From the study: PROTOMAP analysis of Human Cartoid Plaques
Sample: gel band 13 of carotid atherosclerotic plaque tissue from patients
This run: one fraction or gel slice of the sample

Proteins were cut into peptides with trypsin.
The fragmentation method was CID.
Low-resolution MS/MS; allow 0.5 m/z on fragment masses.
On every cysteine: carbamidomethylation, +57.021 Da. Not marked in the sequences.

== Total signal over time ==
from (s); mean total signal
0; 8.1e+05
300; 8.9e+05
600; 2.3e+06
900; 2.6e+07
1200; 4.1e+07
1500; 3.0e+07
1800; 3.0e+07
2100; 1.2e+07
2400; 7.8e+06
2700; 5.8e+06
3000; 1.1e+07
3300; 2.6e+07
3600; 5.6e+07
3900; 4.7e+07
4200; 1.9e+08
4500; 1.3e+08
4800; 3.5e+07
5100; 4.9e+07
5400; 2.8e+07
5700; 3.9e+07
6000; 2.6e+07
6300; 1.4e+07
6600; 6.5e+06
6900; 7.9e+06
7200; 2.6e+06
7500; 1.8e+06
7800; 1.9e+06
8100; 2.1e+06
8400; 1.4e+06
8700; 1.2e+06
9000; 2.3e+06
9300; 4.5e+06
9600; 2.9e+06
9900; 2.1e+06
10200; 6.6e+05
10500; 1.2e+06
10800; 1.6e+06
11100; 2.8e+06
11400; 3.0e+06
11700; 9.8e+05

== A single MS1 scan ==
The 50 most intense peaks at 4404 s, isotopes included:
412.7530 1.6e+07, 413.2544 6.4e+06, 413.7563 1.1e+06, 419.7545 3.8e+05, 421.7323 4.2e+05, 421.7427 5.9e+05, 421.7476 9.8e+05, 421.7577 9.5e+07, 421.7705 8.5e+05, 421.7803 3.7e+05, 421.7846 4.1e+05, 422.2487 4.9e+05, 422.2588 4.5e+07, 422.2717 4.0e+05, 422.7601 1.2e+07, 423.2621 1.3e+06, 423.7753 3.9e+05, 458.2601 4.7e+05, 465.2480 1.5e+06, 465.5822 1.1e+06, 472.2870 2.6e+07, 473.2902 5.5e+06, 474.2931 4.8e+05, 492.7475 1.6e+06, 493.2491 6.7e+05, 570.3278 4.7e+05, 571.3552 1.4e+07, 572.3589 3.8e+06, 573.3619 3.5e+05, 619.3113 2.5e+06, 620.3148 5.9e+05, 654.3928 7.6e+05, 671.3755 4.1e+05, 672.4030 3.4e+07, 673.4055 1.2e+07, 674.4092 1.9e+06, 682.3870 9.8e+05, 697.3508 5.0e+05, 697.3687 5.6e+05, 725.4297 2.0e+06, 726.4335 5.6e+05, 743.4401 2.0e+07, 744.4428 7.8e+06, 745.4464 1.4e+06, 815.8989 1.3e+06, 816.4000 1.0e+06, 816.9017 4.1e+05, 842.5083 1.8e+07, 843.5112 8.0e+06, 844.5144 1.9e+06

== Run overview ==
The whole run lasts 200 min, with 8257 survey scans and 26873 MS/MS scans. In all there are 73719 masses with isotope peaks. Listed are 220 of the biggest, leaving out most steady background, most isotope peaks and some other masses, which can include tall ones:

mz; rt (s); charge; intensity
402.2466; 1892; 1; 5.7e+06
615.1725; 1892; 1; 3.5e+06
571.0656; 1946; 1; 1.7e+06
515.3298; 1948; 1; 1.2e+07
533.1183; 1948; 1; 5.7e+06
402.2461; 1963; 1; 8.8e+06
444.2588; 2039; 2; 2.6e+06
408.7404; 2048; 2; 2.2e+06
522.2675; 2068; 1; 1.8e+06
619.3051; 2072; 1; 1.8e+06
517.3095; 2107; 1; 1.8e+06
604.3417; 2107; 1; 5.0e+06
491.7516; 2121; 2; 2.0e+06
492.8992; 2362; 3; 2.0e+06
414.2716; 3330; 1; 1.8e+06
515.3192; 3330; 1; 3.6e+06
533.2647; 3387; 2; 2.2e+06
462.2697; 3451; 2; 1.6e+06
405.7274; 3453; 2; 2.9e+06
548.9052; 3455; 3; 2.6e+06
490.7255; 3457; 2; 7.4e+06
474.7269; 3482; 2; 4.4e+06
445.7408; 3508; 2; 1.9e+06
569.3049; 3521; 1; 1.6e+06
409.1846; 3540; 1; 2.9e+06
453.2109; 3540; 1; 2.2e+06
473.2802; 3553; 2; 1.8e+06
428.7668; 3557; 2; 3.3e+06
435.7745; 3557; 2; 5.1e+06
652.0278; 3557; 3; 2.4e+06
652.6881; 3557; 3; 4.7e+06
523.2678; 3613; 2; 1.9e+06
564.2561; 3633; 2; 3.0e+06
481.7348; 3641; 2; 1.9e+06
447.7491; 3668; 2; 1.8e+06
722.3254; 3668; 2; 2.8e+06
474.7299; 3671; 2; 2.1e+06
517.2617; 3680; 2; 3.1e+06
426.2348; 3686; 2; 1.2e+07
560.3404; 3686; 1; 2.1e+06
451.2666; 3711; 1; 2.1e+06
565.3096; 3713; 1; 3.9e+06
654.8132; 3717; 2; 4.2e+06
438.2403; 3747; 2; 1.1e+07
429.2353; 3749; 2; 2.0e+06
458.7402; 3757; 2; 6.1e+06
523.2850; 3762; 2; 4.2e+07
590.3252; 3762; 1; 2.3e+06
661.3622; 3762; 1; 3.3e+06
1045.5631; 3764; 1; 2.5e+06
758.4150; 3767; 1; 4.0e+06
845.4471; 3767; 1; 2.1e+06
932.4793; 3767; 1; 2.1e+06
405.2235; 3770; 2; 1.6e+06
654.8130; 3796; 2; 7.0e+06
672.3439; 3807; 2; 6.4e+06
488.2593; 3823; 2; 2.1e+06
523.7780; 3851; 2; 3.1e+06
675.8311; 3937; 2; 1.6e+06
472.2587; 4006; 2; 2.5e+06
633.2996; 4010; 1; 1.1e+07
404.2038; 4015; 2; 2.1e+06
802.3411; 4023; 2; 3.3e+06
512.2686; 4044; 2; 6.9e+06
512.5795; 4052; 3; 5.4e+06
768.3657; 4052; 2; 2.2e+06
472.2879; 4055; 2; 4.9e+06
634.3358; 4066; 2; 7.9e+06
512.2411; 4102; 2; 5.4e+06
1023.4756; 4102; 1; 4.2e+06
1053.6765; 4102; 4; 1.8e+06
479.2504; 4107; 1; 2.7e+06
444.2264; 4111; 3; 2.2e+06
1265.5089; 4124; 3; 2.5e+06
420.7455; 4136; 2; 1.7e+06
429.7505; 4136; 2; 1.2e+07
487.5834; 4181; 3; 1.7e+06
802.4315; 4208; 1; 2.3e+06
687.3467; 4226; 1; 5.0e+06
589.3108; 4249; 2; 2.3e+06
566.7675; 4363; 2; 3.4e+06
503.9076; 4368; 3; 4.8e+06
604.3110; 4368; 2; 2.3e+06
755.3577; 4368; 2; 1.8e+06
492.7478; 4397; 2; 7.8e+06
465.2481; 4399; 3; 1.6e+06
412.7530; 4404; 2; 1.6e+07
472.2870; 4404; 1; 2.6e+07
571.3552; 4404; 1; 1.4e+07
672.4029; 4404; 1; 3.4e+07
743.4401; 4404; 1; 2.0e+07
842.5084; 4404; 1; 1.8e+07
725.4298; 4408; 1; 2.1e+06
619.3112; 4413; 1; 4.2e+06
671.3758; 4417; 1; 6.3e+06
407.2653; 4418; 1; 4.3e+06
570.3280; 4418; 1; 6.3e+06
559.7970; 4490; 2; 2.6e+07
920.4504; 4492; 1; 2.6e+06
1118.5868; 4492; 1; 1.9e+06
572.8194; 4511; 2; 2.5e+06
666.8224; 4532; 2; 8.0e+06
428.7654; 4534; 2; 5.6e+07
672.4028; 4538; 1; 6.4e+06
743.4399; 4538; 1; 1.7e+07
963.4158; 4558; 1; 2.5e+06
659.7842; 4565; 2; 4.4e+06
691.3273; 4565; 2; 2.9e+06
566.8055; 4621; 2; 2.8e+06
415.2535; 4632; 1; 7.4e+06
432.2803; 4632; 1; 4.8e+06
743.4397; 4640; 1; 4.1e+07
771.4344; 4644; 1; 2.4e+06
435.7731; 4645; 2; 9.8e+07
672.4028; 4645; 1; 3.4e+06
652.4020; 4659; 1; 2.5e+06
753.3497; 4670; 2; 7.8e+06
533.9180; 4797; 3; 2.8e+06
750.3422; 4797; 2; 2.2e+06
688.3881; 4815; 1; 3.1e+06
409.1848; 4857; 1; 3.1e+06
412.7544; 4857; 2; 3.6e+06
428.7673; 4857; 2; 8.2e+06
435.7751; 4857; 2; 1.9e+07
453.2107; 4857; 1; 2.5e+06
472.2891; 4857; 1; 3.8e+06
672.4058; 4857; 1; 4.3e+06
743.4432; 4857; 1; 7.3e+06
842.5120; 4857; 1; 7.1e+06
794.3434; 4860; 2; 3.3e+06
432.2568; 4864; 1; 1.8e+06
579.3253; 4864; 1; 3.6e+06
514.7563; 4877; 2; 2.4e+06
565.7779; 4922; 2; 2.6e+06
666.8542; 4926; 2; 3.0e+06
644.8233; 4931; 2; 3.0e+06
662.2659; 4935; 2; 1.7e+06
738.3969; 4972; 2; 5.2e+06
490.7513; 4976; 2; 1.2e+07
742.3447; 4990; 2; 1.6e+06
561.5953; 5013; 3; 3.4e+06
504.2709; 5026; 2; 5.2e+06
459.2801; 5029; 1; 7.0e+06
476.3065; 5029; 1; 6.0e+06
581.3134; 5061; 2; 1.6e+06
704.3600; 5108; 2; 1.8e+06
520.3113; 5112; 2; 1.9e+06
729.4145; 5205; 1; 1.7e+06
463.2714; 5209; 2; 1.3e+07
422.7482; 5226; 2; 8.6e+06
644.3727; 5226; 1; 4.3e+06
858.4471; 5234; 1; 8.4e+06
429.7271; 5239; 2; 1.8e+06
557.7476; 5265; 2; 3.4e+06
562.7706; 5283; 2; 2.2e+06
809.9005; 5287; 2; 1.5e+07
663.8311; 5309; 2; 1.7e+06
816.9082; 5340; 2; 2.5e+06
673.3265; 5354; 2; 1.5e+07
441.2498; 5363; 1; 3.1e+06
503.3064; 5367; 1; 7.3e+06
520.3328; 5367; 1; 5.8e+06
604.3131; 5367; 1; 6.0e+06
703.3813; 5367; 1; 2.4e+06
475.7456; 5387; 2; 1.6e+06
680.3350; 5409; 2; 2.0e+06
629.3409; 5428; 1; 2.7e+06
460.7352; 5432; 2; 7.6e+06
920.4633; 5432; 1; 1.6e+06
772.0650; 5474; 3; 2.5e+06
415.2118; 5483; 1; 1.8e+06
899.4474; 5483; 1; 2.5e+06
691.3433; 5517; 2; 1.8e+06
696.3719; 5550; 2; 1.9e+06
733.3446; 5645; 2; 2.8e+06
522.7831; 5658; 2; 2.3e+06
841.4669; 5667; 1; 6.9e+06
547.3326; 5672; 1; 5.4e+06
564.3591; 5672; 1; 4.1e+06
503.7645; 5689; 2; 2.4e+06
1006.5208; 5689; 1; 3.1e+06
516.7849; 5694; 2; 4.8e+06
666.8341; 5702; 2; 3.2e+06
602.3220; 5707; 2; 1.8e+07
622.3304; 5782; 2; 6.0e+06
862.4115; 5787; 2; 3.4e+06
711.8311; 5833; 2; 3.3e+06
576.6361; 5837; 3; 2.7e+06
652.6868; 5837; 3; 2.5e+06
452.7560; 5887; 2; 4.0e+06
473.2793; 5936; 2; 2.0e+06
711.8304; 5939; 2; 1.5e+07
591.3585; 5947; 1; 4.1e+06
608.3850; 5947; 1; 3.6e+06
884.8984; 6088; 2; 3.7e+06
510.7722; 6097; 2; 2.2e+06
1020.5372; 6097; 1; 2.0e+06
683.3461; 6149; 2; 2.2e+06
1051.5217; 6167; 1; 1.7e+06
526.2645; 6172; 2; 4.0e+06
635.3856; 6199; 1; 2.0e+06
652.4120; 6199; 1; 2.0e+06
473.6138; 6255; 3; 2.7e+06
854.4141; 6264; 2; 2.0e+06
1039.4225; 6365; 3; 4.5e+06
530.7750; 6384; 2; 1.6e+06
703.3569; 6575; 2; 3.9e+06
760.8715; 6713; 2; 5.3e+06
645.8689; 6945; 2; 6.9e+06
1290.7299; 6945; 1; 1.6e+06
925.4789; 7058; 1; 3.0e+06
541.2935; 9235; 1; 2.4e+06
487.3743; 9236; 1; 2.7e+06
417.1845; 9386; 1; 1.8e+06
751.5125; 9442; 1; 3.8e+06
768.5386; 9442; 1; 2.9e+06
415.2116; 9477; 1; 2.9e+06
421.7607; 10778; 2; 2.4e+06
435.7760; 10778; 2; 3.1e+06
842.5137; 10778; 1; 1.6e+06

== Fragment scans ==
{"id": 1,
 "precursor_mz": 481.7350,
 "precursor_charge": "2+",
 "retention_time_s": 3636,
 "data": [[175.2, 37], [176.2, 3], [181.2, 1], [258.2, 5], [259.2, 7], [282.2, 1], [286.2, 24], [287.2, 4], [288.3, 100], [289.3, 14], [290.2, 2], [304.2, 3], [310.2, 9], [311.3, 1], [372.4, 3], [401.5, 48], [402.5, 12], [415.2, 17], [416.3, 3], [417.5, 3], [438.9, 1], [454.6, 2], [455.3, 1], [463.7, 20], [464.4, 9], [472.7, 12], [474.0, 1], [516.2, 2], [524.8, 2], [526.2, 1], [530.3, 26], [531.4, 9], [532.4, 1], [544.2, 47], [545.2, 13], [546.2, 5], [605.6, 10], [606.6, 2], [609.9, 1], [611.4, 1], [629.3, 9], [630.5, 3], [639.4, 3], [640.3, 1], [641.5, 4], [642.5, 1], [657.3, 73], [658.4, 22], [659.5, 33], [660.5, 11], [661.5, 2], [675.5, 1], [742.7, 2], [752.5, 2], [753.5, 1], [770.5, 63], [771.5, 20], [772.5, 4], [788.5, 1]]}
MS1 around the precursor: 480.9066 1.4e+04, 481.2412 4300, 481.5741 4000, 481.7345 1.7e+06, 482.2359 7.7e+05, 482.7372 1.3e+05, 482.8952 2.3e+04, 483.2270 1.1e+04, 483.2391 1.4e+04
Matched peaks: y1 +R 175.2, y5 659.5, y6-H2O(2+) 401.5, b6-H2O 770.5, b2-H2O or y2-H2O 286.2, parent-H2O(2+) 472.7, y5 isotope 660.5, b6-H2O isotope 771.5
Putative IDs:
#1 (+42.01)-TCLELER, probability 60%
Source protein: Krueppel-like factor 6 (KLF6, Q99612) (or a close relative), if the peptide is right

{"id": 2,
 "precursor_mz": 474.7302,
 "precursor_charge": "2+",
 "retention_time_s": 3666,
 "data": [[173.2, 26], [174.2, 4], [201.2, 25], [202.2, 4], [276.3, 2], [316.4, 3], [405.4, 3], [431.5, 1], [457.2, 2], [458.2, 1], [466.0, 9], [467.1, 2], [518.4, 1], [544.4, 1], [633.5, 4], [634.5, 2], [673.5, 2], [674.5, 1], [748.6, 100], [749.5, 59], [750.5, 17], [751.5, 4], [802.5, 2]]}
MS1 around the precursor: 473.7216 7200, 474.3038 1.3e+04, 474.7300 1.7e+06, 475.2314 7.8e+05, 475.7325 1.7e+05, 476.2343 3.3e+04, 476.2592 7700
Matched peaks: y2 +EK 276.3, y3 +E 405.4, y5 +DL 633.5, y6 +D 748.6, b2 +SI 201.2, b3 +D 316.4, b5 +DL 544.4, b6 +E 673.5, b7 +E 802.5, a2 173.2, parent-H2O(2+) 466.0, b6 isotope 674.5, y6 isotope 749.5
Putative IDs:
#1 SIDDLEEK, probability 99%
Source protein: a variant or close relative of Tropomyosin beta chain (TPM2, P07951)

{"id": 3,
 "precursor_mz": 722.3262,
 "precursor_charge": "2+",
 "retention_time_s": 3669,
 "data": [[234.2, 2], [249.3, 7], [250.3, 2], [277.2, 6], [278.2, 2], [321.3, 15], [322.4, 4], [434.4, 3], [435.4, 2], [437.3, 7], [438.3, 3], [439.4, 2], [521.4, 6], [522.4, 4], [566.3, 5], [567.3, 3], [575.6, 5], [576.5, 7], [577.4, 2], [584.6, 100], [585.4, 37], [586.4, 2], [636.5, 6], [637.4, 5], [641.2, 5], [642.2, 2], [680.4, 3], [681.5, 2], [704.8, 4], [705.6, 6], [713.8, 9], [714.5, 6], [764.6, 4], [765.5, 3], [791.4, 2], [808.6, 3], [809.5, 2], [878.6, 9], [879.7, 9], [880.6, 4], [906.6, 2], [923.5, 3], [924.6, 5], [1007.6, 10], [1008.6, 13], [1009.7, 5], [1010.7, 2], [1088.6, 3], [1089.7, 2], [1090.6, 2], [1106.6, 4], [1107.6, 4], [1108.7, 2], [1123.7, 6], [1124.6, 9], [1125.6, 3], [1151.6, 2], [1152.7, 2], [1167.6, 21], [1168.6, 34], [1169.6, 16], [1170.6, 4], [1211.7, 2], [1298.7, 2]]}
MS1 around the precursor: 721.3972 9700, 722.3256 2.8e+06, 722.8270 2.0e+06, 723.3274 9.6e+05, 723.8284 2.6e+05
Matched peaks: y2 +SK 234.2, y3 +S 321.3, y4 +I 434.4, y5 +S 521.4, y6 +D 636.5, y7 +Q 764.6, y8 +N 878.6, y9 +E 1007.6, y10 +C 1167.6, y10(2+) 584.6, b2 +YI 277.2, b3 +C 437.3, b4 +E 566.3, b5 +N 680.4, b6 +Q 808.6, b7 +D 923.5, b9 +SI 1123.7, b6-NH3 791.4, b9-NH3 1106.6, a2 249.3, b3 isotope 438.3, b5 isotope 681.5
Putative IDs:
#1 YICENQDSISSK, probability 99%
Source protein: Albumin (ALB, P02768)

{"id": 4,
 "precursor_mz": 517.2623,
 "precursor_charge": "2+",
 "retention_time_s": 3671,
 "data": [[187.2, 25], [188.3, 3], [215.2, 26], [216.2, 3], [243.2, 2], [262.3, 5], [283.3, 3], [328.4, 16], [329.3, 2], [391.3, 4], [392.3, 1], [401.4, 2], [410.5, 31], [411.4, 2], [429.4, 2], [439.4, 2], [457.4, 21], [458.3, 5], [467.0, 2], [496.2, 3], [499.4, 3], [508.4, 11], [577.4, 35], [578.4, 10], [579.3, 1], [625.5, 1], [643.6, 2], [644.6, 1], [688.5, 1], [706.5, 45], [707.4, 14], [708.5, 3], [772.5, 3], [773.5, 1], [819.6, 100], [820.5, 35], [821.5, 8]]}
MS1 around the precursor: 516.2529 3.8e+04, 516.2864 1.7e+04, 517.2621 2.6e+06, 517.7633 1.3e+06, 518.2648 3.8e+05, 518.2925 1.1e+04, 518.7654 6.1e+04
Matched peaks: y2 +SR 262.3, y3 +E 391.3, y5 +GE 577.4, y6 +E 706.5, y7 +L 819.6, y7(2+) 410.5, y8(2+) +L 467.0, b2 +TL 215.2, b3 +L 328.4, b4 +E 457.4, b6 +GE 643.6, b7 +E 772.5, b4-H2O 439.4, b6-H2O 625.5, a2 187.2, parent-H2O(2+) 508.4, y3 isotope 392.3, b4 isotope 458.3, y5 isotope 578.4, b6 isotope 644.6, y6 isotope 707.4, b7 isotope 773.5, y7 isotope 820.5
Putative IDs:
#1 TLLEGEESR, probability 99%
Source protein: Keratin, type II cytoskeletal 1 (KRT1, P04264) (or a close relative), a common contaminant

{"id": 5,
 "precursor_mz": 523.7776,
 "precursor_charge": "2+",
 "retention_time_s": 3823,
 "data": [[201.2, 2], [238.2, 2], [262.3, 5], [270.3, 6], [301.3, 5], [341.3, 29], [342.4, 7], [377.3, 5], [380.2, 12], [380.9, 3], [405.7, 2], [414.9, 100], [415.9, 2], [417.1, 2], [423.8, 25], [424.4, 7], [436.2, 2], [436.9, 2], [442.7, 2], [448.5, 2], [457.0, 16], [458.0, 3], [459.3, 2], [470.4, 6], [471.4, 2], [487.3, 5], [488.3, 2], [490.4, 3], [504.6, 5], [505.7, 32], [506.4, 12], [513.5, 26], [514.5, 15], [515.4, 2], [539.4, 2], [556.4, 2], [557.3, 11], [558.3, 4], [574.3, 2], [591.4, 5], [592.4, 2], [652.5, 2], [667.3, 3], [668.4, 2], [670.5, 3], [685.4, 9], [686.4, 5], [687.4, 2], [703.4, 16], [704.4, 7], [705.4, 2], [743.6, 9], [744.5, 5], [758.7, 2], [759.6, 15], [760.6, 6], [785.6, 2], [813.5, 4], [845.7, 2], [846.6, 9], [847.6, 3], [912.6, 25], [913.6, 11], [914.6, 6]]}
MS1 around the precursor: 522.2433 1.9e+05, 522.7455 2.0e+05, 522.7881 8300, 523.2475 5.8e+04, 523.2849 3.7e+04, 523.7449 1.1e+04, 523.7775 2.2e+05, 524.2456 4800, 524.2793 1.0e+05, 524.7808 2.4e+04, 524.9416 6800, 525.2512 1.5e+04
Matched peaks: y2 +SR 262.3, y3 +N(+0.98) 377.3, y4 +L 490.4, y5 +T 591.4, y7 +PA 759.6, y7(2+) 380.2, y8 +S 846.6, y8(2+) 423.8, b6 557.3, b7 +L 670.5, b8 +N(+0.98) 785.6, y8-H2O(2+) 414.9, b3-H2O 270.3, b6 isotope 558.3, y5 isotope 592.4, y7 isotope 760.6, y8 isotope 847.6
Putative IDs:
#1 LSSPATLN(+0.98)SR, probability 99%
Source protein: Trypsin (P00761, Sus scrofa), a common contaminant

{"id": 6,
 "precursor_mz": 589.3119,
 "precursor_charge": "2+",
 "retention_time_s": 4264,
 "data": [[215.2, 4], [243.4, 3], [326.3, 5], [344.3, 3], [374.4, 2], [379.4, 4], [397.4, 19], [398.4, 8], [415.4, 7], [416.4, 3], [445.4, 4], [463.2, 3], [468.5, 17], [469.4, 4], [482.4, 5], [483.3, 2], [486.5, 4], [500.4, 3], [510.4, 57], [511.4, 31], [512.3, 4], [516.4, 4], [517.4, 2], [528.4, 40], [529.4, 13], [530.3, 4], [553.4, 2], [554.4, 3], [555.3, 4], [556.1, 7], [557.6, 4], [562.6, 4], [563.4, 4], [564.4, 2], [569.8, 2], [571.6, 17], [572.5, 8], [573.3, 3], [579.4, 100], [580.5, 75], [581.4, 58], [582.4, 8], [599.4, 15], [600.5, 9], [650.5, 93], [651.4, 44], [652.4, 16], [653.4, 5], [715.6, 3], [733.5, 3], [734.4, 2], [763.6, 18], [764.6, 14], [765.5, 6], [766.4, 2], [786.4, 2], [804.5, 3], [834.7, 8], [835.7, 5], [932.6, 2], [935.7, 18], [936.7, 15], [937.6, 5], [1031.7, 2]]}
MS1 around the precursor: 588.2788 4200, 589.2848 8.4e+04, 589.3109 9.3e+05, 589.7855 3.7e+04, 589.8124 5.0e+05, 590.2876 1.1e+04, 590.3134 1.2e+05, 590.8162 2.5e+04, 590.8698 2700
Matched peaks: y4 482.4, y5 +P 579.4, y6 +A 650.5, y7 +L 763.6, y8 +A 834.7, y9 +T 935.7, y9(2+) 468.5, b2 +EI 243.4, b3 +T 344.3, b4 +A 415.4, b5 +L 528.4, b6 +A 599.4, b3-H2O 326.3, b4-H2O 397.4, b5-H2O 510.4, a2 215.2, a5 500.4, b4 isotope 416.4, b5 isotope 529.4, y6 isotope 651.4, y8 isotope 835.7
Putative IDs:
#1 EITALAPSTM(+15.99)K, probability 99%
Source protein: Actin, aortic smooth muscle (ACTA2, P62736) (or a close relative)

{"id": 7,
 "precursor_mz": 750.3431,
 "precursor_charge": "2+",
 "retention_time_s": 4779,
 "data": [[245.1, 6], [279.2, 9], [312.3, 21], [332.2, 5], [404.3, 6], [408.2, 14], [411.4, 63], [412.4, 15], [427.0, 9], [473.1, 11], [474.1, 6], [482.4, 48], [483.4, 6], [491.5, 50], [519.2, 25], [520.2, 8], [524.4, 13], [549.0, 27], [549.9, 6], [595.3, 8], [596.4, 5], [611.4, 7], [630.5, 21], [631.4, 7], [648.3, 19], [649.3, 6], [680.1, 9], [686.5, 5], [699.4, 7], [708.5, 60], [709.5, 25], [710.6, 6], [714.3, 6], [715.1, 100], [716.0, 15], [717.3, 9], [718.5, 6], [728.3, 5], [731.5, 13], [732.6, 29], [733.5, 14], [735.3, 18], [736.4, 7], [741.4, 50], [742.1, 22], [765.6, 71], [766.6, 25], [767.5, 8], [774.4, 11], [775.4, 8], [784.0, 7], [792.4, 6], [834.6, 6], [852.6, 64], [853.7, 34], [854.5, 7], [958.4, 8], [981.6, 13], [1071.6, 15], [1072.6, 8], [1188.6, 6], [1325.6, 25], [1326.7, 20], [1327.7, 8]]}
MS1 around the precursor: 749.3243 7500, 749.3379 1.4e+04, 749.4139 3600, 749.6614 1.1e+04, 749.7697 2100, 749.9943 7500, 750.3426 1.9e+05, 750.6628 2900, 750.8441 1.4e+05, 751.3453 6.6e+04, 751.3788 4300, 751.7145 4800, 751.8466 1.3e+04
Matched peaks: y2 +HR 312.3, y3 +V 411.4, y4 +I 524.4, y5 +S 611.4, y6 +P 708.5, y7 +G 765.6, y8 +S 852.6, y8(2+) 427.0, y9 +E 981.6, y9(2+) 491.5, y10(2+) +D 549.0, y11(2+) +Y 630.5, b3 +(-17.03)-QEY 404.3, b4 +D 519.2, b5 +E 648.3, b6 +S 735.3, b7 +G 792.4, b11 1188.6, b12 +H 1325.6, y8-H2O 834.6, y9-H2O(2+) 482.4, b6-H2O 717.3, b7-H2O 774.4, b9-H2O 958.4, b10-H2O 1071.6, parent-H2O(2+) 741.4, y3 isotope 412.4, b4 isotope 520.2, b5 isotope 649.3, y6 isotope 709.5, b6 isotope 736.4, y7 isotope 766.6, y8 isotope 853.7, b12 isotope 1326.7
Putative IDs:
#1 (-17.03)-QEYDESGPSIVHR, probability 99%
Source protein: Actin, cytoplasmic 1 (ACTB, P60709) (or a close relative)

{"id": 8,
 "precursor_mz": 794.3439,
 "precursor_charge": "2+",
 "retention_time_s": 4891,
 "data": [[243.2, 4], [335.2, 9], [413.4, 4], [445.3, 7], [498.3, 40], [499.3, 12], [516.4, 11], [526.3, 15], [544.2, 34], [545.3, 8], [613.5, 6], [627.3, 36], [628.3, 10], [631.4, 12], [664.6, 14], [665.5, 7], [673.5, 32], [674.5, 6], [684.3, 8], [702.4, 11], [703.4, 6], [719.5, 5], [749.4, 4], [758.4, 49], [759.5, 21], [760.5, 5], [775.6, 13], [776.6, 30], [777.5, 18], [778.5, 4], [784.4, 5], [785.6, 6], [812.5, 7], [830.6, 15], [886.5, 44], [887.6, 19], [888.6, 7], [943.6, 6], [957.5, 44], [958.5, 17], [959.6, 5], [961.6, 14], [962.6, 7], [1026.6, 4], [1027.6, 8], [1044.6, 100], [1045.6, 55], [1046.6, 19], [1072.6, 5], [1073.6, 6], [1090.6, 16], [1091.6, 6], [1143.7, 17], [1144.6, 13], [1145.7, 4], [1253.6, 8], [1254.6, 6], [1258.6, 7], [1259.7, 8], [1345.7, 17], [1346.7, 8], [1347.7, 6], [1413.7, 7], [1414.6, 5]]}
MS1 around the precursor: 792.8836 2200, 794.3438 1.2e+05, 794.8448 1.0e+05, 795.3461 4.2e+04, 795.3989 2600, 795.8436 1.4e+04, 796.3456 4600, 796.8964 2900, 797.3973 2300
Matched peaks: y2 +CR 335.2, y3 +Y 498.3, y4 +E 627.3, y5 +M 758.4, y6 +Q 886.5, y7 +A 957.5, y8 +S 1044.6, y9 +V 1143.7, y10 +D 1258.6, y11 +S 1345.7, y11(2+) 673.5, b2 +LE 243.2, b4 +SD 445.3, b5 +V 544.2, b6 +S 631.4, b7 +A 702.4, b8 +Q 830.6, b9 +M 961.6, b10 +E 1090.6, b11 +Y 1253.6, b12 +C 1413.7, y8-H2O 1026.6, y8-NH3 1027.6, y11-H2O(2+) 664.6, b5-H2O 526.3, b6-H2O 613.5, b7-H2O 684.3, b8-H2O 812.5, b9-H2O 943.6, b10-H2O 1072.6, b10-NH3 1073.6, a5 516.4, parent-H2O(2+) 785.6, y3 isotope 499.3, b5 isotope 545.3, y4 isotope 628.3, b7 isotope 703.4, y5 isotope 759.5, y6 isotope 887.6, y7 isotope 958.5, b9 isotope 962.6, y8 isotope 1045.6, b10 isotope 1091.6, y9 isotope 1144.6, b11 isotope 1254.6, y11 isotope 1346.7, b12 isotope 1414.6
Putative IDs:
#1 LESDVSAQMEYCR, probability 99%
Source protein: Fibrinogen beta chain (FGB, P02675)

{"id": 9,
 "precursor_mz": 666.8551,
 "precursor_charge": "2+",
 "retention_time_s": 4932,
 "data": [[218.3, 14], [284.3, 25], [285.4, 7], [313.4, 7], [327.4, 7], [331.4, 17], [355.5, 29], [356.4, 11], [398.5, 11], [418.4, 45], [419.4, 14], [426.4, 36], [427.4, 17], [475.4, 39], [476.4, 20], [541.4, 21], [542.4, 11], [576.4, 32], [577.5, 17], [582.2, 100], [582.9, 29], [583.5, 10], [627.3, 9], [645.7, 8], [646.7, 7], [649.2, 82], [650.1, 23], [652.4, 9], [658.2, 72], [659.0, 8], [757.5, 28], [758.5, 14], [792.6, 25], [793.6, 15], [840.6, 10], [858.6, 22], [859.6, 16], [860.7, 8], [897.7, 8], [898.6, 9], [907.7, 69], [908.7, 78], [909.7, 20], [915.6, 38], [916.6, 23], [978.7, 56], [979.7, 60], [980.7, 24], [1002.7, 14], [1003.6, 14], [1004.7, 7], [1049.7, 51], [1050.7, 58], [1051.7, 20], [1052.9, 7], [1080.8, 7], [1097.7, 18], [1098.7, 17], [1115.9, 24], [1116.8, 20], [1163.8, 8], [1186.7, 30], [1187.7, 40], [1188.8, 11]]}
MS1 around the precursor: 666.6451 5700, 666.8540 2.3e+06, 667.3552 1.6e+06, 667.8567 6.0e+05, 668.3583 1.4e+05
Matched peaks: y2 +AK 218.3, y3 +I 331.4, y4 +S 418.4, y5 +G 475.4, y6 +T 576.4, y8 +ES 792.6, y9 +D 907.7, y10 +A 978.7, y11 +A 1049.7, y12(2+) +L 582.2, b3 +GIL 284.3, b4 +A 355.5, b5 +A 426.4, b6 +D 541.4, b8 +ES 757.5, b9 +T 858.6, b10 +G 915.6, b11 +S 1002.7, b13 +IA 1186.7, y3-H2O 313.4, b7-H2O 652.4, b9-H2O 840.6, b10-H2O 897.7, b12-H2O 1097.7, a4 327.4, a5 398.5, parent-H2O(2+) 658.2, y4 isotope 419.4, b8 isotope 758.5, y8 isotope 793.6, b10 isotope 916.6
Putative IDs:
#1 GILAADESTGSIAK, probability 99%
Source protein: Fructose-bisphosphate aldolase A (ALDOA, P04075)

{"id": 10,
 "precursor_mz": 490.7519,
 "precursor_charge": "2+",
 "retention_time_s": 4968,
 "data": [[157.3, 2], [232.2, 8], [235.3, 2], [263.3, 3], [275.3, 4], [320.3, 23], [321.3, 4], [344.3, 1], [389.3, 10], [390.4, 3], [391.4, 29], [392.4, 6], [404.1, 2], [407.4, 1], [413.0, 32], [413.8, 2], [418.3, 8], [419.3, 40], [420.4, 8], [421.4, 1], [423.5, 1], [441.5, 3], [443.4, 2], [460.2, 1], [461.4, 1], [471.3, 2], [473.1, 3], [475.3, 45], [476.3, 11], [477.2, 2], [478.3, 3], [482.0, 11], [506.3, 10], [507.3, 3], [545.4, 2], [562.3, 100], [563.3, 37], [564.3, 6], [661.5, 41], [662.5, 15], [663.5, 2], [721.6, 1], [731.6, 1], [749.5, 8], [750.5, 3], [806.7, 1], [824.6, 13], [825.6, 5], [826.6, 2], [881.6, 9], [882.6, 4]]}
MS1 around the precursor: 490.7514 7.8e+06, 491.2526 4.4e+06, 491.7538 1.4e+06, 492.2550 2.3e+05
Matched peaks: y2 +GR 232.2, y3 +W 418.3, y4 +G 475.3, y5 +S 562.3, y6 +V 661.5, y7 +Y 824.6, y7(2+) 413.0, y8 +G 881.6, y8(2+) 441.5, b3 +VGY 320.3, b4 +V 419.3, b5 +S 506.3, b7 +GW 749.5, a4 391.4, a5 478.3, parent-H2O(2+) 482.0, b4 isotope 420.4, y4 isotope 476.3, b5 isotope 507.3, y6 isotope 662.5, b7 isotope 750.5, y7 isotope 825.6, y8 isotope 882.6
Putative IDs:
#1 VGYVSGWGR, probability 99%
Source protein: Haptoglobin (HP, P00738)

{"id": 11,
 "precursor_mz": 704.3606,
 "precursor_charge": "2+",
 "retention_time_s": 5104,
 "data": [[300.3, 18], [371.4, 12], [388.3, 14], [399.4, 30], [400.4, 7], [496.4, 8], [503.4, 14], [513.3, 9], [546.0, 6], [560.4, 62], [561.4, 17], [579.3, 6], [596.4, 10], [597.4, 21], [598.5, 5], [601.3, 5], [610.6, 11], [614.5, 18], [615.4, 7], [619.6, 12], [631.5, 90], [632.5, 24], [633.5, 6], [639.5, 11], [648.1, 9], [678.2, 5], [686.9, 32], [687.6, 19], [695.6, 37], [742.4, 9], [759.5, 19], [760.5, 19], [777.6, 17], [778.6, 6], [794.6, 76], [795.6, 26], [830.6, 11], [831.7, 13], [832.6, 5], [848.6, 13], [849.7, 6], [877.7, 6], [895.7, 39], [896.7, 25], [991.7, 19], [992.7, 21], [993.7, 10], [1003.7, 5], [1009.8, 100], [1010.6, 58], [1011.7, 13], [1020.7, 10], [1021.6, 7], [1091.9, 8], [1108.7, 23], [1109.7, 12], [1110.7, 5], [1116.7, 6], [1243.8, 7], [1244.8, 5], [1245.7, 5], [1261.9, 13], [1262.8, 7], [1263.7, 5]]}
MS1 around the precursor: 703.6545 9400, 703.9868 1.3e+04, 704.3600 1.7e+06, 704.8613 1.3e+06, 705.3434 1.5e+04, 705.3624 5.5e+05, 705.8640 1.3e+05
Matched peaks: y3 +LQK 388.3, y4 +D 503.4, y5 +G 560.4, y6 +A 631.5, y7 +Y 794.6, y8 +T 895.7, y9 +N 1009.8, y10 +V 1108.7, y11(2+) +E 619.6, y12(2+) +G 648.1, b3 +LGE 300.3, b4 +V 399.4, b5 +N 513.3, b6 +T 614.5, b7 +Y 777.6, b8 +A 848.6, b10 +GD 1020.7, b12 +LQ 1261.9, y9-H2O 991.7, y10-H2O(2+) 546.0, b5-NH3 496.4, b6-H2O 596.4, b6-NH3 597.4, b7-H2O 759.5, b8-H2O 830.6, b8-NH3 831.7, b10-NH3 1003.7, b11-NH3 1116.7, b12-H2O 1243.8, a4 or y3-NH3 371.4, parent-H2O(2+) 695.6, b4 isotope 400.4, y5 isotope 561.4, b6-NH3 isotope 598.5, b6 isotope 615.4, y6 isotope 632.5, b7 isotope 778.6, y7 isotope 795.6, b8-NH3 isotope 832.6, b8 isotope 849.7, y8 isotope 896.7, y9 isotope 1010.6, b10 isotope 1021.6, y10 isotope 1109.7, b12 isotope 1262.8
Putative IDs:
#1 LGEVNTYAGDLQK, probability 99%
Source protein: Apolipoprotein A-IV (APOA4, P06727)

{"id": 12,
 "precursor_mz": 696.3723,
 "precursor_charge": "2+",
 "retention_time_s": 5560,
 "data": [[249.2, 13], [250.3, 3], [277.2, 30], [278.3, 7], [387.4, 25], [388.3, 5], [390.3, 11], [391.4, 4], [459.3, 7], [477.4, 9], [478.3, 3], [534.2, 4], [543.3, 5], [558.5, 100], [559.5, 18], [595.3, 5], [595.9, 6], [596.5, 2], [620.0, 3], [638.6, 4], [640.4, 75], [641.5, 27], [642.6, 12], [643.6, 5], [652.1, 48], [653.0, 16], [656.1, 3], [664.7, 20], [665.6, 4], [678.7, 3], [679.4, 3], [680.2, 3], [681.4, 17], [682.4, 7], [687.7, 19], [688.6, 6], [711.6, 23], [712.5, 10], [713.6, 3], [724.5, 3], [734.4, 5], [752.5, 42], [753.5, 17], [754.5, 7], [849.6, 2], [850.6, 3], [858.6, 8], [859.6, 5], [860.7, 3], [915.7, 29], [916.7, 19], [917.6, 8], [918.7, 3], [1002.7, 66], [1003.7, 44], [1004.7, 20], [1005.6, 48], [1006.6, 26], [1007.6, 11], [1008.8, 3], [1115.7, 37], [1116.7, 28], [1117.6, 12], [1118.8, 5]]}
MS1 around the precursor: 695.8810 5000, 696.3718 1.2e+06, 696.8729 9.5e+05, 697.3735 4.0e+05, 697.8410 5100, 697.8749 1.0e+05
Matched peaks: y4 387.4, y6 +PR 640.4, y7 +A 711.6, y8 +M(+15.99) 858.6, y9 +G 915.7, y10 +S 1002.7, y11 +I 1115.7, y11(2+) 558.5, b2 +IY 277.2, b3 +I 390.3, b4 +S 477.4, b6 +GM(+15.99) 681.4, b7 +A 752.5, b8 +P 849.6, b9 +R 1005.6, b12(2+) +PSL 652.1, b4-H2O 459.3, b7-H2O 734.4, a2 249.2, a7 724.5, parent-H2O(2+) 687.7, y4 isotope 388.3, b3 isotope 391.4, b4 isotope 478.3, y6 isotope 641.5, b6 isotope 682.4, y7 isotope 712.5, b7 isotope 753.5, y8 isotope 859.6, y9 isotope 916.7, y10 isotope 1003.7, b9 isotope 1006.6, y11 isotope 1116.7
Putative IDs:
#1 IYISGM(+15.99)APRPSLA, probability 99%
Source protein: Vitronectin (VTN, P04004)

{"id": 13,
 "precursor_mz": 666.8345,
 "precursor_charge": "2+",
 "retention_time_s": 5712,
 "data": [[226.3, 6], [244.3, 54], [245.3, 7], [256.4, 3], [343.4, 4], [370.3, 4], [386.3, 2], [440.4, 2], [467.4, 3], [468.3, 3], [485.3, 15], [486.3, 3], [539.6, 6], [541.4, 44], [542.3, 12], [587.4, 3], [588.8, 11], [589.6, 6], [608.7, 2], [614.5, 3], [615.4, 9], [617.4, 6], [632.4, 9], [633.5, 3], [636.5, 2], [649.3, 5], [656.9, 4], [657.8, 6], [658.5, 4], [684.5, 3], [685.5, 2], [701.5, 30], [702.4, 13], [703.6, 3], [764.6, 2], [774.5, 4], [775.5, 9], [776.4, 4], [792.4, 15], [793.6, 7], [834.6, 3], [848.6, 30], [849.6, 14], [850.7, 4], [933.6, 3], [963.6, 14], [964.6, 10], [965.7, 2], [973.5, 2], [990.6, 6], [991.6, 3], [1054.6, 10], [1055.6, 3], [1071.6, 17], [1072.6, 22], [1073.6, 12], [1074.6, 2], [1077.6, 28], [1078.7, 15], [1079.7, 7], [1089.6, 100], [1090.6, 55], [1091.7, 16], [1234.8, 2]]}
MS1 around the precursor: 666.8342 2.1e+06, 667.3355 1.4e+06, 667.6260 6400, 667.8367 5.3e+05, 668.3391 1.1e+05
Matched peaks: y2 +PK 244.3, y3 +V 343.4, y5 +PT 541.4, y6 +C 701.5, y7 +F 848.6, y8 +D 963.6, y9 +N 1077.6, y10(2+) +V 588.8, y11(2+) +G 617.4, b3 +VGV 256.4, b4 +N 370.3, b5 +D 485.3, b6 +F 632.4, b7 +C 792.4, b9 +PT 990.6, b10 +V 1089.6, y2-H2O 226.3, y6-NH3 684.5, b5-H2O 467.4, b5-NH3 468.3, b6-H2O 614.5, b6-NH3 615.4, b7-H2O 774.5, b7-NH3 775.5, b9-NH3 973.5, b10-H2O 1071.6, b10-NH3 1072.6, b5 isotope 486.3, y5 isotope 542.3, b6 isotope 633.5, y6 isotope 702.4, b7-NH3 isotope 776.4, b7 isotope 793.6, y7 isotope 849.6, y8 isotope 964.6, b9 isotope 991.6, b10-NH3 isotope 1073.6, y9 isotope 1078.7, b10 isotope 1090.6
Putative IDs:
#1 VGVNDFCPTVPK, probability 99%
Source protein: Asporin (ASPN, Q9BXN1)

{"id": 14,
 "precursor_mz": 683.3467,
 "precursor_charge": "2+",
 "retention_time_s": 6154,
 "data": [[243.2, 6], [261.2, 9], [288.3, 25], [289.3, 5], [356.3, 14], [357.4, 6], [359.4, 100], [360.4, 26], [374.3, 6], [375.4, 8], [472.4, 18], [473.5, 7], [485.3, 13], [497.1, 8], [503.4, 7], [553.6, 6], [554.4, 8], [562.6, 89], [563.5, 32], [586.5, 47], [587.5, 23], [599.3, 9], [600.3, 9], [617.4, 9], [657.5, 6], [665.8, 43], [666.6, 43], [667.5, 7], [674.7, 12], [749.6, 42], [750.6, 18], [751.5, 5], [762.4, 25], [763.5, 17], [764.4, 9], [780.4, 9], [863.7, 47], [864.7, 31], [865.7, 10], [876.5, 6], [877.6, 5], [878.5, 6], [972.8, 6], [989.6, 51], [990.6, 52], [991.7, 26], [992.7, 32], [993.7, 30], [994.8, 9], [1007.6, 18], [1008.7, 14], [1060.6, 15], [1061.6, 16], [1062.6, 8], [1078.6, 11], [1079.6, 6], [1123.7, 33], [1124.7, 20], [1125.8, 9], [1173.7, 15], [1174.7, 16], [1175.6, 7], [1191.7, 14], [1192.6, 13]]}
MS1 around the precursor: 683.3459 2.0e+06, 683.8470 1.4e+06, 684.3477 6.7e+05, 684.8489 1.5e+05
Matched peaks: y2 +LR 288.3, y3 +A 359.4, y4 +I 472.4, y5 +N 586.5, y6 +Y 749.6, y6(2+) 375.4, y7 +N 863.7, y8 +E 992.7, y8(2+) 497.1, y9 +M 1123.7, y9(2+) 562.6, b2 +EI 243.2, b3 +M 374.3, b4 +E 503.4, b5 +N 617.4, b6 +Y 780.4, b8 +NI 1007.6, b9 +A 1078.6, b10 +L 1191.7, b3-H2O 356.3, b4-H2O 485.3, b5-H2O 599.3, b6-H2O 762.4, b7-H2O 876.5, b8-H2O 989.6, b9-H2O 1060.6, b9-NH3 1061.6, b10-H2O 1173.7, b10-NH3 1174.7, parent-H2O(2+) 674.7, y3 isotope 360.4, y4 isotope 473.5, y5 isotope 587.5, y6 isotope 750.6, y7 isotope 864.7, b8 isotope 1008.7, b9-NH3 isotope 1062.6, b9 isotope 1079.6, y9 isotope 1124.7, b10-NH3 isotope 1175.6
Putative IDs:
#1 EIMENYNIALR, probability 99%
Source protein: Complement factor H-related protein 1 (CFHR1, Q03591) (or a close relative)

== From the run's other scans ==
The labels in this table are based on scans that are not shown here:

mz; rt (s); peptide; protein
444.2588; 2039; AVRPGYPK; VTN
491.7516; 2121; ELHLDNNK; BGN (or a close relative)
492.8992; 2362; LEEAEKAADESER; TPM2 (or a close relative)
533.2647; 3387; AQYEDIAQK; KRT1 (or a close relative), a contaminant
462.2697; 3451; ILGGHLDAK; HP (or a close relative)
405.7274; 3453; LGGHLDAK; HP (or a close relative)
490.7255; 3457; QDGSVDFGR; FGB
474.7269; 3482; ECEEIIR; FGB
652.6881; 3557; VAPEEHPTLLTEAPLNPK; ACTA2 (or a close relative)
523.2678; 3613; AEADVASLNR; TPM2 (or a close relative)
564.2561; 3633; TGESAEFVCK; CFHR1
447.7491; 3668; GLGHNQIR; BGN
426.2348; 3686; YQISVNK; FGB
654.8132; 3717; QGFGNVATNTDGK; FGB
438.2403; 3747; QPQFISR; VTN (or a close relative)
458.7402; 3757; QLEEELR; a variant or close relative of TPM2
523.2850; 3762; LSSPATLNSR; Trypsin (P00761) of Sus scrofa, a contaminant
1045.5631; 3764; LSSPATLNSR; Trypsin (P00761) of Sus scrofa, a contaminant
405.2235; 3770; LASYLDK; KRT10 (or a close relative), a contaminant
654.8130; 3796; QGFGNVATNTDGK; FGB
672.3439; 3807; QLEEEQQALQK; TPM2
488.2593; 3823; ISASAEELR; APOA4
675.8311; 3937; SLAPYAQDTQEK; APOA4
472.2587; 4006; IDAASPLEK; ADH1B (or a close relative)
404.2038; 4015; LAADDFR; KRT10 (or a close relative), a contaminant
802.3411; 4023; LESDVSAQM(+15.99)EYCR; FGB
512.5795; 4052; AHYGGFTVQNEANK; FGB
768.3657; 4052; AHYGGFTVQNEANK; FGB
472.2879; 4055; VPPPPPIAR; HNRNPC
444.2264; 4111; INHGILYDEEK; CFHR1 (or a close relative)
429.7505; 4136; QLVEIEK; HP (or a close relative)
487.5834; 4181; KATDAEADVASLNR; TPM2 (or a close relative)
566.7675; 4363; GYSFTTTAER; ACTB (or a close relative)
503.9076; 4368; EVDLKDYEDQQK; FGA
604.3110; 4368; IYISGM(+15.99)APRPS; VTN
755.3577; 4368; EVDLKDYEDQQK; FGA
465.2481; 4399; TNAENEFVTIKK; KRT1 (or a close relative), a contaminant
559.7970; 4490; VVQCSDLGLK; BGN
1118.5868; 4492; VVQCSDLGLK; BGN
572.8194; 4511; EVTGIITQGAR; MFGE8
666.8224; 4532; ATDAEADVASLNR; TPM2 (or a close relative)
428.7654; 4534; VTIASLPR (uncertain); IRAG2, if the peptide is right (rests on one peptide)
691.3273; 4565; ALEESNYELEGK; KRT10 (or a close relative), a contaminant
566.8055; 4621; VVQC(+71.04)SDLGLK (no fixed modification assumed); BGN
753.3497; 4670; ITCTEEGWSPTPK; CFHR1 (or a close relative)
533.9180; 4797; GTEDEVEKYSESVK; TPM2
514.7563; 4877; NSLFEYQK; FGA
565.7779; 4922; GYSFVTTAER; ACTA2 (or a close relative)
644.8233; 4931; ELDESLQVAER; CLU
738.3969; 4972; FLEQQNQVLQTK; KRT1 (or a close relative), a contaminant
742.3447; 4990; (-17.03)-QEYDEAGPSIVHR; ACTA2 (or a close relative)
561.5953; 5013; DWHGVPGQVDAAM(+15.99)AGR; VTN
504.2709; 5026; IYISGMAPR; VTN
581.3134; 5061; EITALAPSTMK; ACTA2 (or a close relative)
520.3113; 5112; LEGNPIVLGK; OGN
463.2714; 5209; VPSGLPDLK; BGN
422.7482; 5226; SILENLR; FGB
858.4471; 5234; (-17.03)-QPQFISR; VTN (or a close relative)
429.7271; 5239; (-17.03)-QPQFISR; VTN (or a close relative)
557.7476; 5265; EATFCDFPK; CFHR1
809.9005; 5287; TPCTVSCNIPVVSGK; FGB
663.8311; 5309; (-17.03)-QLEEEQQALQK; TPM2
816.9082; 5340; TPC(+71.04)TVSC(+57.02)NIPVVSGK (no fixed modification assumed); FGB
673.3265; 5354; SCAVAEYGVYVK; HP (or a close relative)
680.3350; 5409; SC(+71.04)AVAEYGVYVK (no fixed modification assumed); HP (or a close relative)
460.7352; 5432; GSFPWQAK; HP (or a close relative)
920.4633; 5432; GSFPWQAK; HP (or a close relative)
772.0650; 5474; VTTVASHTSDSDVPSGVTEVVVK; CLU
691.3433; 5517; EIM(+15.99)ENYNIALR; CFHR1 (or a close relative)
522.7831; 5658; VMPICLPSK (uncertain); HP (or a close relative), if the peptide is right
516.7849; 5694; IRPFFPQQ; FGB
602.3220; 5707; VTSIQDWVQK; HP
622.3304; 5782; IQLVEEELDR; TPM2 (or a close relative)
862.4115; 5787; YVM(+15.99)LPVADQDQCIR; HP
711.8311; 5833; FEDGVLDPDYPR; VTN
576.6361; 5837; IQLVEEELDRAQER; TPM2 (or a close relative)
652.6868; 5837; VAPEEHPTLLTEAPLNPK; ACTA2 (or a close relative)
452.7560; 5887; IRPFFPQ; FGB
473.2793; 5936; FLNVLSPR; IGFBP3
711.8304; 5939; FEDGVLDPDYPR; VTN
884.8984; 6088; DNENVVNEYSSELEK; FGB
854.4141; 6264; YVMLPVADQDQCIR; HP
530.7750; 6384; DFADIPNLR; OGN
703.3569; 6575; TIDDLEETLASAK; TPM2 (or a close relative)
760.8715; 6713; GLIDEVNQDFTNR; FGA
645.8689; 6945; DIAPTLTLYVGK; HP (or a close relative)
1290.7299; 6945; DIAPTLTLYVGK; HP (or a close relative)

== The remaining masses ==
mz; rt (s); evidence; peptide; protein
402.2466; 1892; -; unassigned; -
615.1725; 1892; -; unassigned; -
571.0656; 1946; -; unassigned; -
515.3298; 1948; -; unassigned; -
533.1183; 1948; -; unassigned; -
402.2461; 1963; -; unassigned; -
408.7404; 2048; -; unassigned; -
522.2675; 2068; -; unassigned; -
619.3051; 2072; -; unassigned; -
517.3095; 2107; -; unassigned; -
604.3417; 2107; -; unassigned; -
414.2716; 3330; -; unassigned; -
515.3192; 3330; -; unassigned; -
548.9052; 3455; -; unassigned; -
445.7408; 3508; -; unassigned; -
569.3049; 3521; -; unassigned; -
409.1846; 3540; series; likely a PEG-type polymer or detergent, one of a series with steps of C2H4O; -
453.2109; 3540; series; likely a PEG-type polymer or detergent, one of a series with steps of C2H4O; -
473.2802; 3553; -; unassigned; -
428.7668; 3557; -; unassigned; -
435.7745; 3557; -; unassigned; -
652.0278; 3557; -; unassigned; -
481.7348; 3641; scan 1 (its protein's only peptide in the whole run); (+42.01)-TCLELER (uncertain); KLF6 (or a close relative), if the peptide is right (rests on one peptide)
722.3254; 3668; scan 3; YICENQDSISSK; ALB
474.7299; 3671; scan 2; SIDDLEEK; a variant or close relative of TPM2
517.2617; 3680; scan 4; TLLEGEESR; KRT1 (or a close relative), a contaminant
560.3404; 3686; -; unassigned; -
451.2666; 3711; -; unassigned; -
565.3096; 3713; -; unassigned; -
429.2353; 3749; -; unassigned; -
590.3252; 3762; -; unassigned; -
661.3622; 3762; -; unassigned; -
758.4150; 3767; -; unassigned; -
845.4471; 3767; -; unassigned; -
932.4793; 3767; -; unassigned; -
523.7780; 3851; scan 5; LSSPATLN(+0.98)SR; Trypsin (P00761) of Sus scrofa, a contaminant
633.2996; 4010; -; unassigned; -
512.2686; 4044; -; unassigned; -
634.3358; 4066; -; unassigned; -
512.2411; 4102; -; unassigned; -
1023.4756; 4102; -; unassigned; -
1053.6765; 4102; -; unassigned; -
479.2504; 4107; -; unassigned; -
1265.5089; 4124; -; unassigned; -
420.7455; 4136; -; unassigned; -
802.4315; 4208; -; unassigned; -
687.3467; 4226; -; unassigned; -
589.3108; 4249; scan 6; EITALAPSTM(+15.99)K; ACTA2 (or a close relative)
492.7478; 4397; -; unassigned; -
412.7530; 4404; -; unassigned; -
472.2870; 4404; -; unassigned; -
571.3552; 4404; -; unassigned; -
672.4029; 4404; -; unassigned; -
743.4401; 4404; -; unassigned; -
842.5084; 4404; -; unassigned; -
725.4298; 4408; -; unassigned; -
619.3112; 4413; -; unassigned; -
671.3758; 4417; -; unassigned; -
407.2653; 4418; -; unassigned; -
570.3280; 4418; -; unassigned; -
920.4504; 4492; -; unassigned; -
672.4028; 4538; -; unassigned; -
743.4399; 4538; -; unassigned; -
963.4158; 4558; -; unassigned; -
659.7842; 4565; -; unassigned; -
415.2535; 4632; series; likely a PEG-type polymer or detergent, one of a series with steps of C2H4O; -
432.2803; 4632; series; likely a PEG-type polymer or detergent, one of a series with steps of C2H4O; -
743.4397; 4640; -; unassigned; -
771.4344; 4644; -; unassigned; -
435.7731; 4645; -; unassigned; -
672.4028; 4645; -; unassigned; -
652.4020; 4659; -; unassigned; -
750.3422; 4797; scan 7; (-17.03)-QEYDESGPSIVHR; ACTB (or a close relative)
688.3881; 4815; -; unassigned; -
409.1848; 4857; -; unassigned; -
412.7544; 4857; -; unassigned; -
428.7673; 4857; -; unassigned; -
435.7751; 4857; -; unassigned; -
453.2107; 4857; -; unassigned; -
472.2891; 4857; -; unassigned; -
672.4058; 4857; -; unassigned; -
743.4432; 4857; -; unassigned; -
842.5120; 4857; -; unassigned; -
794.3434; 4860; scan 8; LESDVSAQMEYCR; FGB
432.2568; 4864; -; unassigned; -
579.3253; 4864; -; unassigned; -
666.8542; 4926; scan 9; GILAADESTGSIAK; ALDOA
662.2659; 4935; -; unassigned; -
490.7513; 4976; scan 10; VGYVSGWGR; HP
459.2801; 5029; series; likely a PEG-type polymer or detergent, one of a series with steps of C2H4O; -
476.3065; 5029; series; likely a PEG-type polymer or detergent, one of a series with steps of C2H4O; -
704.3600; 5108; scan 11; LGEVNTYAGDLQK; APOA4
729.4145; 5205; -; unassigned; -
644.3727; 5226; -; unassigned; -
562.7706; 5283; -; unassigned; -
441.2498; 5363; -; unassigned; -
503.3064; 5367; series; likely a PEG-type polymer or detergent, one of a series with steps of C2H4O; -
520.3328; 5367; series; likely a PEG-type polymer or detergent, one of a series with steps of C2H4O; -
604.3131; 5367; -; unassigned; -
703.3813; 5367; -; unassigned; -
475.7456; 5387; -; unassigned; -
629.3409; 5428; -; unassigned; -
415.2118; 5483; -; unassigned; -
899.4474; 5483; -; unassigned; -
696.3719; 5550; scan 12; IYISGM(+15.99)APRPSLA; VTN
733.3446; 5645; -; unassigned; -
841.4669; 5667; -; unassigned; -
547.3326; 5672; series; likely a PEG-type polymer or detergent, one of a series with steps of C2H4O; -
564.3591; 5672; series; likely a PEG-type polymer or detergent, one of a series with steps of C2H4O; -
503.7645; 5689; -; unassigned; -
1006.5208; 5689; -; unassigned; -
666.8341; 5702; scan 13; VGVNDFCPTVPK; ASPN
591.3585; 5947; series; likely a PEG-type polymer or detergent, one of a series with steps of C2H4O; -
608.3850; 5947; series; likely a PEG-type polymer or detergent, one of a series with steps of C2H4O; -
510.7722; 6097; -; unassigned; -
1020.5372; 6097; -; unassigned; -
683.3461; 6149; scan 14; EIMENYNIALR; CFHR1 (or a close relative)
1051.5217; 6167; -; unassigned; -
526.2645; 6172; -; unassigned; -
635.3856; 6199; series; likely a PEG-type polymer or detergent, one of a series with steps of C2H4O; -
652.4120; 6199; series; likely a PEG-type polymer or detergent, one of a series with steps of C2H4O; -
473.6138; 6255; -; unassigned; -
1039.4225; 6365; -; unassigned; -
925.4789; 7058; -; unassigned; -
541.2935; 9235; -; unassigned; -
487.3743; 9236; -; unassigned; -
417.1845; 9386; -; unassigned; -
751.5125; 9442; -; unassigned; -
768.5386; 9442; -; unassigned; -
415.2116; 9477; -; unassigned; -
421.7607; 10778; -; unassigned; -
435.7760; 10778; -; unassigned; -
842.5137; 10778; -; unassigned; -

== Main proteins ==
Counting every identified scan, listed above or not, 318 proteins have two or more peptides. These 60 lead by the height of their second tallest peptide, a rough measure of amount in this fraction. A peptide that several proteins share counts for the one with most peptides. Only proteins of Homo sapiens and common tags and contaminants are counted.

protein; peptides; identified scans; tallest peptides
Trypsin (P00761, Sus scrofa), a common contaminant; 22; 146; 9.7e+07 4.2e+07 7.8e+05
Haptoglobin (HP, P00738); 30; 293; 1.8e+07 1.5e+07 1.2e+07
Vitronectin (VTN, P04004); 23; 231; 2.7e+07 1.5e+07 1.1e+07
Biglycan (BGN, P21810); 27; 147; 2.6e+07 1.3e+07 2.0e+06
Fibrinogen beta chain (FGB, P02675); 35; 247; 1.5e+07 1.2e+07 8.6e+06
Tropomyosin beta chain (TPM2, P07951); 43; 306; 8.0e+06 6.4e+06 6.1e+06
Fibrinogen alpha chain (FGA, P02671); 33; 191; 5.7e+06 5.3e+06 4.8e+06
Complement factor H-related protein 1 (CFHR1, Q03591); 16; 140; 7.8e+06 4.3e+06 3.4e+06
Actin, aortic smooth muscle (ACTA2, P62736); 21; 218; 4.7e+06 4.0e+06 2.6e+06
Keratin, type II cytoskeletal 1 (KRT1, P04264), a common contaminant; 34; 210; 5.2e+06 3.1e+06 2.7e+06
Clusterin (CLU, P10909); 21; 72; 3.0e+06 2.5e+06 1.7e+06
Fructose-bisphosphate aldolase A (ALDOA, P04075); 22; 74; 3.0e+06 2.4e+06 1.1e+06
Actin, cytoplasmic 1 (ACTB, P60709); 8; 48; 3.4e+06 2.2e+06 1.5e+06
Albumin (ALB, P02768); 34; 158; 2.8e+06 2.1e+06 1.5e+06
Keratin, type I cytoskeletal 10 (KRT10, P13645), a common contaminant; 26; 103; 2.9e+06 2.1e+06 1.6e+06
Apolipoprotein A-IV (APOA4, P06727); 36; 107; 2.1e+06 1.8e+06 1.6e+06
Mimecan (OGN, P20774); 7; 19; 1.9e+06 1.6e+06 1.5e+06
All-trans-retinol dehydrogenase [NAD(+)] ADH1B (ADH1B, P00325); 20; 65; 2.5e+06 1.4e+06 1.3e+06
EGF-containing fibulin-like extracellular matrix protein 1 (EFEMP1, Q12805); 11; 67; 1.2e+06 1.0e+06 9.5e+05
Isoform 6 of Tropomyosin alpha-1 chain (TPM1, P09493-6); 5; 27; 1.1e+06 1.0e+06 4.8e+05
Immunoglobulin gamma-1 heavy chain (P0DOX5) (or a close relative); 9; 25; 1.5e+06 1.0e+06 5.6e+05
Apolipoprotein B-100 (APOB, P04114); 82; 207; 1.1e+06 9.0e+05 6.7e+05
Keratin, type I cytoskeletal 9 (KRT9, P35527), a common contaminant; 20; 103; 9.6e+05 8.5e+05 6.9e+05
Asporin (ASPN, Q9BXN1); 12; 60; 3.2e+06 8.5e+05 7.0e+05
Isoform 2 of Tropomyosin beta chain (TPM2, P07951-2) (or a close relative); 5; 41; 3.9e+06 8.2e+05 7.8e+05
Keratin, type II cytoskeletal 2 epidermal (KRT2, P35908), a common contaminant; 30; 103; 8.4e+05 7.6e+05 5.7e+05
Acetyl-CoA acetyltransferase, mitochondrial (ACAT1, P24752); 12; 38; 8.5e+05 7.1e+05 5.5e+05
Zinc-alpha-2-glycoprotein (AZGP1, P25311); 13; 40; 1.3e+06 6.8e+05 3.9e+05
Lactadherin (MFGE8, Q08431); 13; 65; 2.5e+06 6.5e+05 6.1e+05
Erlin-2 (ERLIN2, O94905); 6; 13; 6.8e+05 6.4e+05 2.4e+05
Apolipoprotein A-I (APOA1, P02647); 17; 64; 7.8e+05 5.8e+05 5.0e+05
Fibrinogen gamma chain (FGG, P02679); 15; 37; 1.2e+06 5.1e+05 4.0e+05
Macrophage-capping protein (CAPG, P40121); 6; 39; 8.8e+05 5.0e+05 5.0e+05
Serine protease HTRA1 (HTRA1, Q92743); 8; 54; 1.0e+06 4.9e+05 2.8e+05
Phospholipid transfer protein (PLTP, P55058); 3; 9; 1.0e+06 4.9e+05 4.3e+04
Heterogeneous nuclear ribonucleoprotein D0 (HNRNPD, Q14103); 6; 13; 9.6e+05 4.8e+05 4.4e+04
Vimentin (VIM, P08670); 20; 76; 7.4e+05 4.7e+05 4.3e+05
Periostin (POSTN, Q15063); 18; 42; 6.5e+05 4.5e+05 3.5e+05
Serum amyloid P-component (APCS, P02743); 6; 10; 5.5e+05 4.4e+05 4.3e+05
Poly(rC)-binding protein 1 (PCBP1, Q15365); 8; 24; 4.3e+05 4.1e+05 1.7e+05
Immunoglobulin heavy constant mu (IGHM, P01871); 8; 39; 6.5e+05 4.0e+05 3.9e+05
Complement C3 (C3, P01024); 31; 93; 3.9e+05 3.8e+05 3.7e+05
Serum paraoxonase/arylesterase 1 (PON1, P27169); 5; 12; 6.3e+05 3.8e+05 3.5e+05
Alpha-1-antitrypsin (SERPINA1, P01009); 6; 16; 3.7e+05 3.6e+05 3.4e+05
Tropomodulin-3 (TMOD3, Q9NYL9); 13; 43; 5.4e+05 3.5e+05 2.5e+05
Tropomyosin alpha-1 chain (TPM1, P09493); 9; 27; 6.9e+05 3.5e+05 2.6e+05
Lumican (LUM, P51884); 8; 30; 7.1e+05 3.4e+05 3.2e+05
Apolipoprotein E (APOE, P02649); 16; 46; 3.4e+05 3.3e+05 2.9e+05
Immunoglobulin heavy constant alpha 1 (IGHA1, P01876); 9; 21; 6.7e+05 3.2e+05 3.2e+05
Apolipoprotein L1 (APOL1, O14791); 8; 30; 1.3e+06 3.1e+05 2.5e+05
Keratin, type I cytoskeletal 16 (KRT16, P08779), a common contaminant; 13; 29; 4.2e+05 3.1e+05 2.6e+05
Vinexin (SORBS3, O60504); 8; 21; 3.8e+05 3.0e+05 1.6e+05
Alpha-1-acid glycoprotein 1 (ORM1, P02763); 5; 15; 3.0e+05 3.0e+05 2.5e+05
Keratin, type I cytoskeletal 14 (KRT14, P02533), a common contaminant; 6; 12; 3.5e+05 3.0e+05 1.4e+05
Keratin, type II cytoskeletal 5 (KRT5, P13647), a common contaminant; 17; 37; 3.8e+05 2.9e+05 2.2e+05
Actin-related protein 2 (ACTR2, P61160); 8; 28; 4.6e+05 2.6e+05 2.0e+05
Heterogeneous nuclear ribonucleoproteins C1/C2 (HNRNPC, P07910); 7; 27; 4.9e+06 2.6e+05 2.1e+05
Macrophage metalloelastase (MMP12, P39900); 6; 9; 2.6e+05 2.5e+05 2.3e+05
Complement C4-A (C4A, P0C0L4) (or a close relative); 8; 15; 2.7e+05 2.3e+05 1.4e+05
Small ribosomal subunit protein uS2B (RPSA2, A0A8I5KQE6) (or a close relative); 6; 14; 4.0e+05 2.3e+05 1.9e+05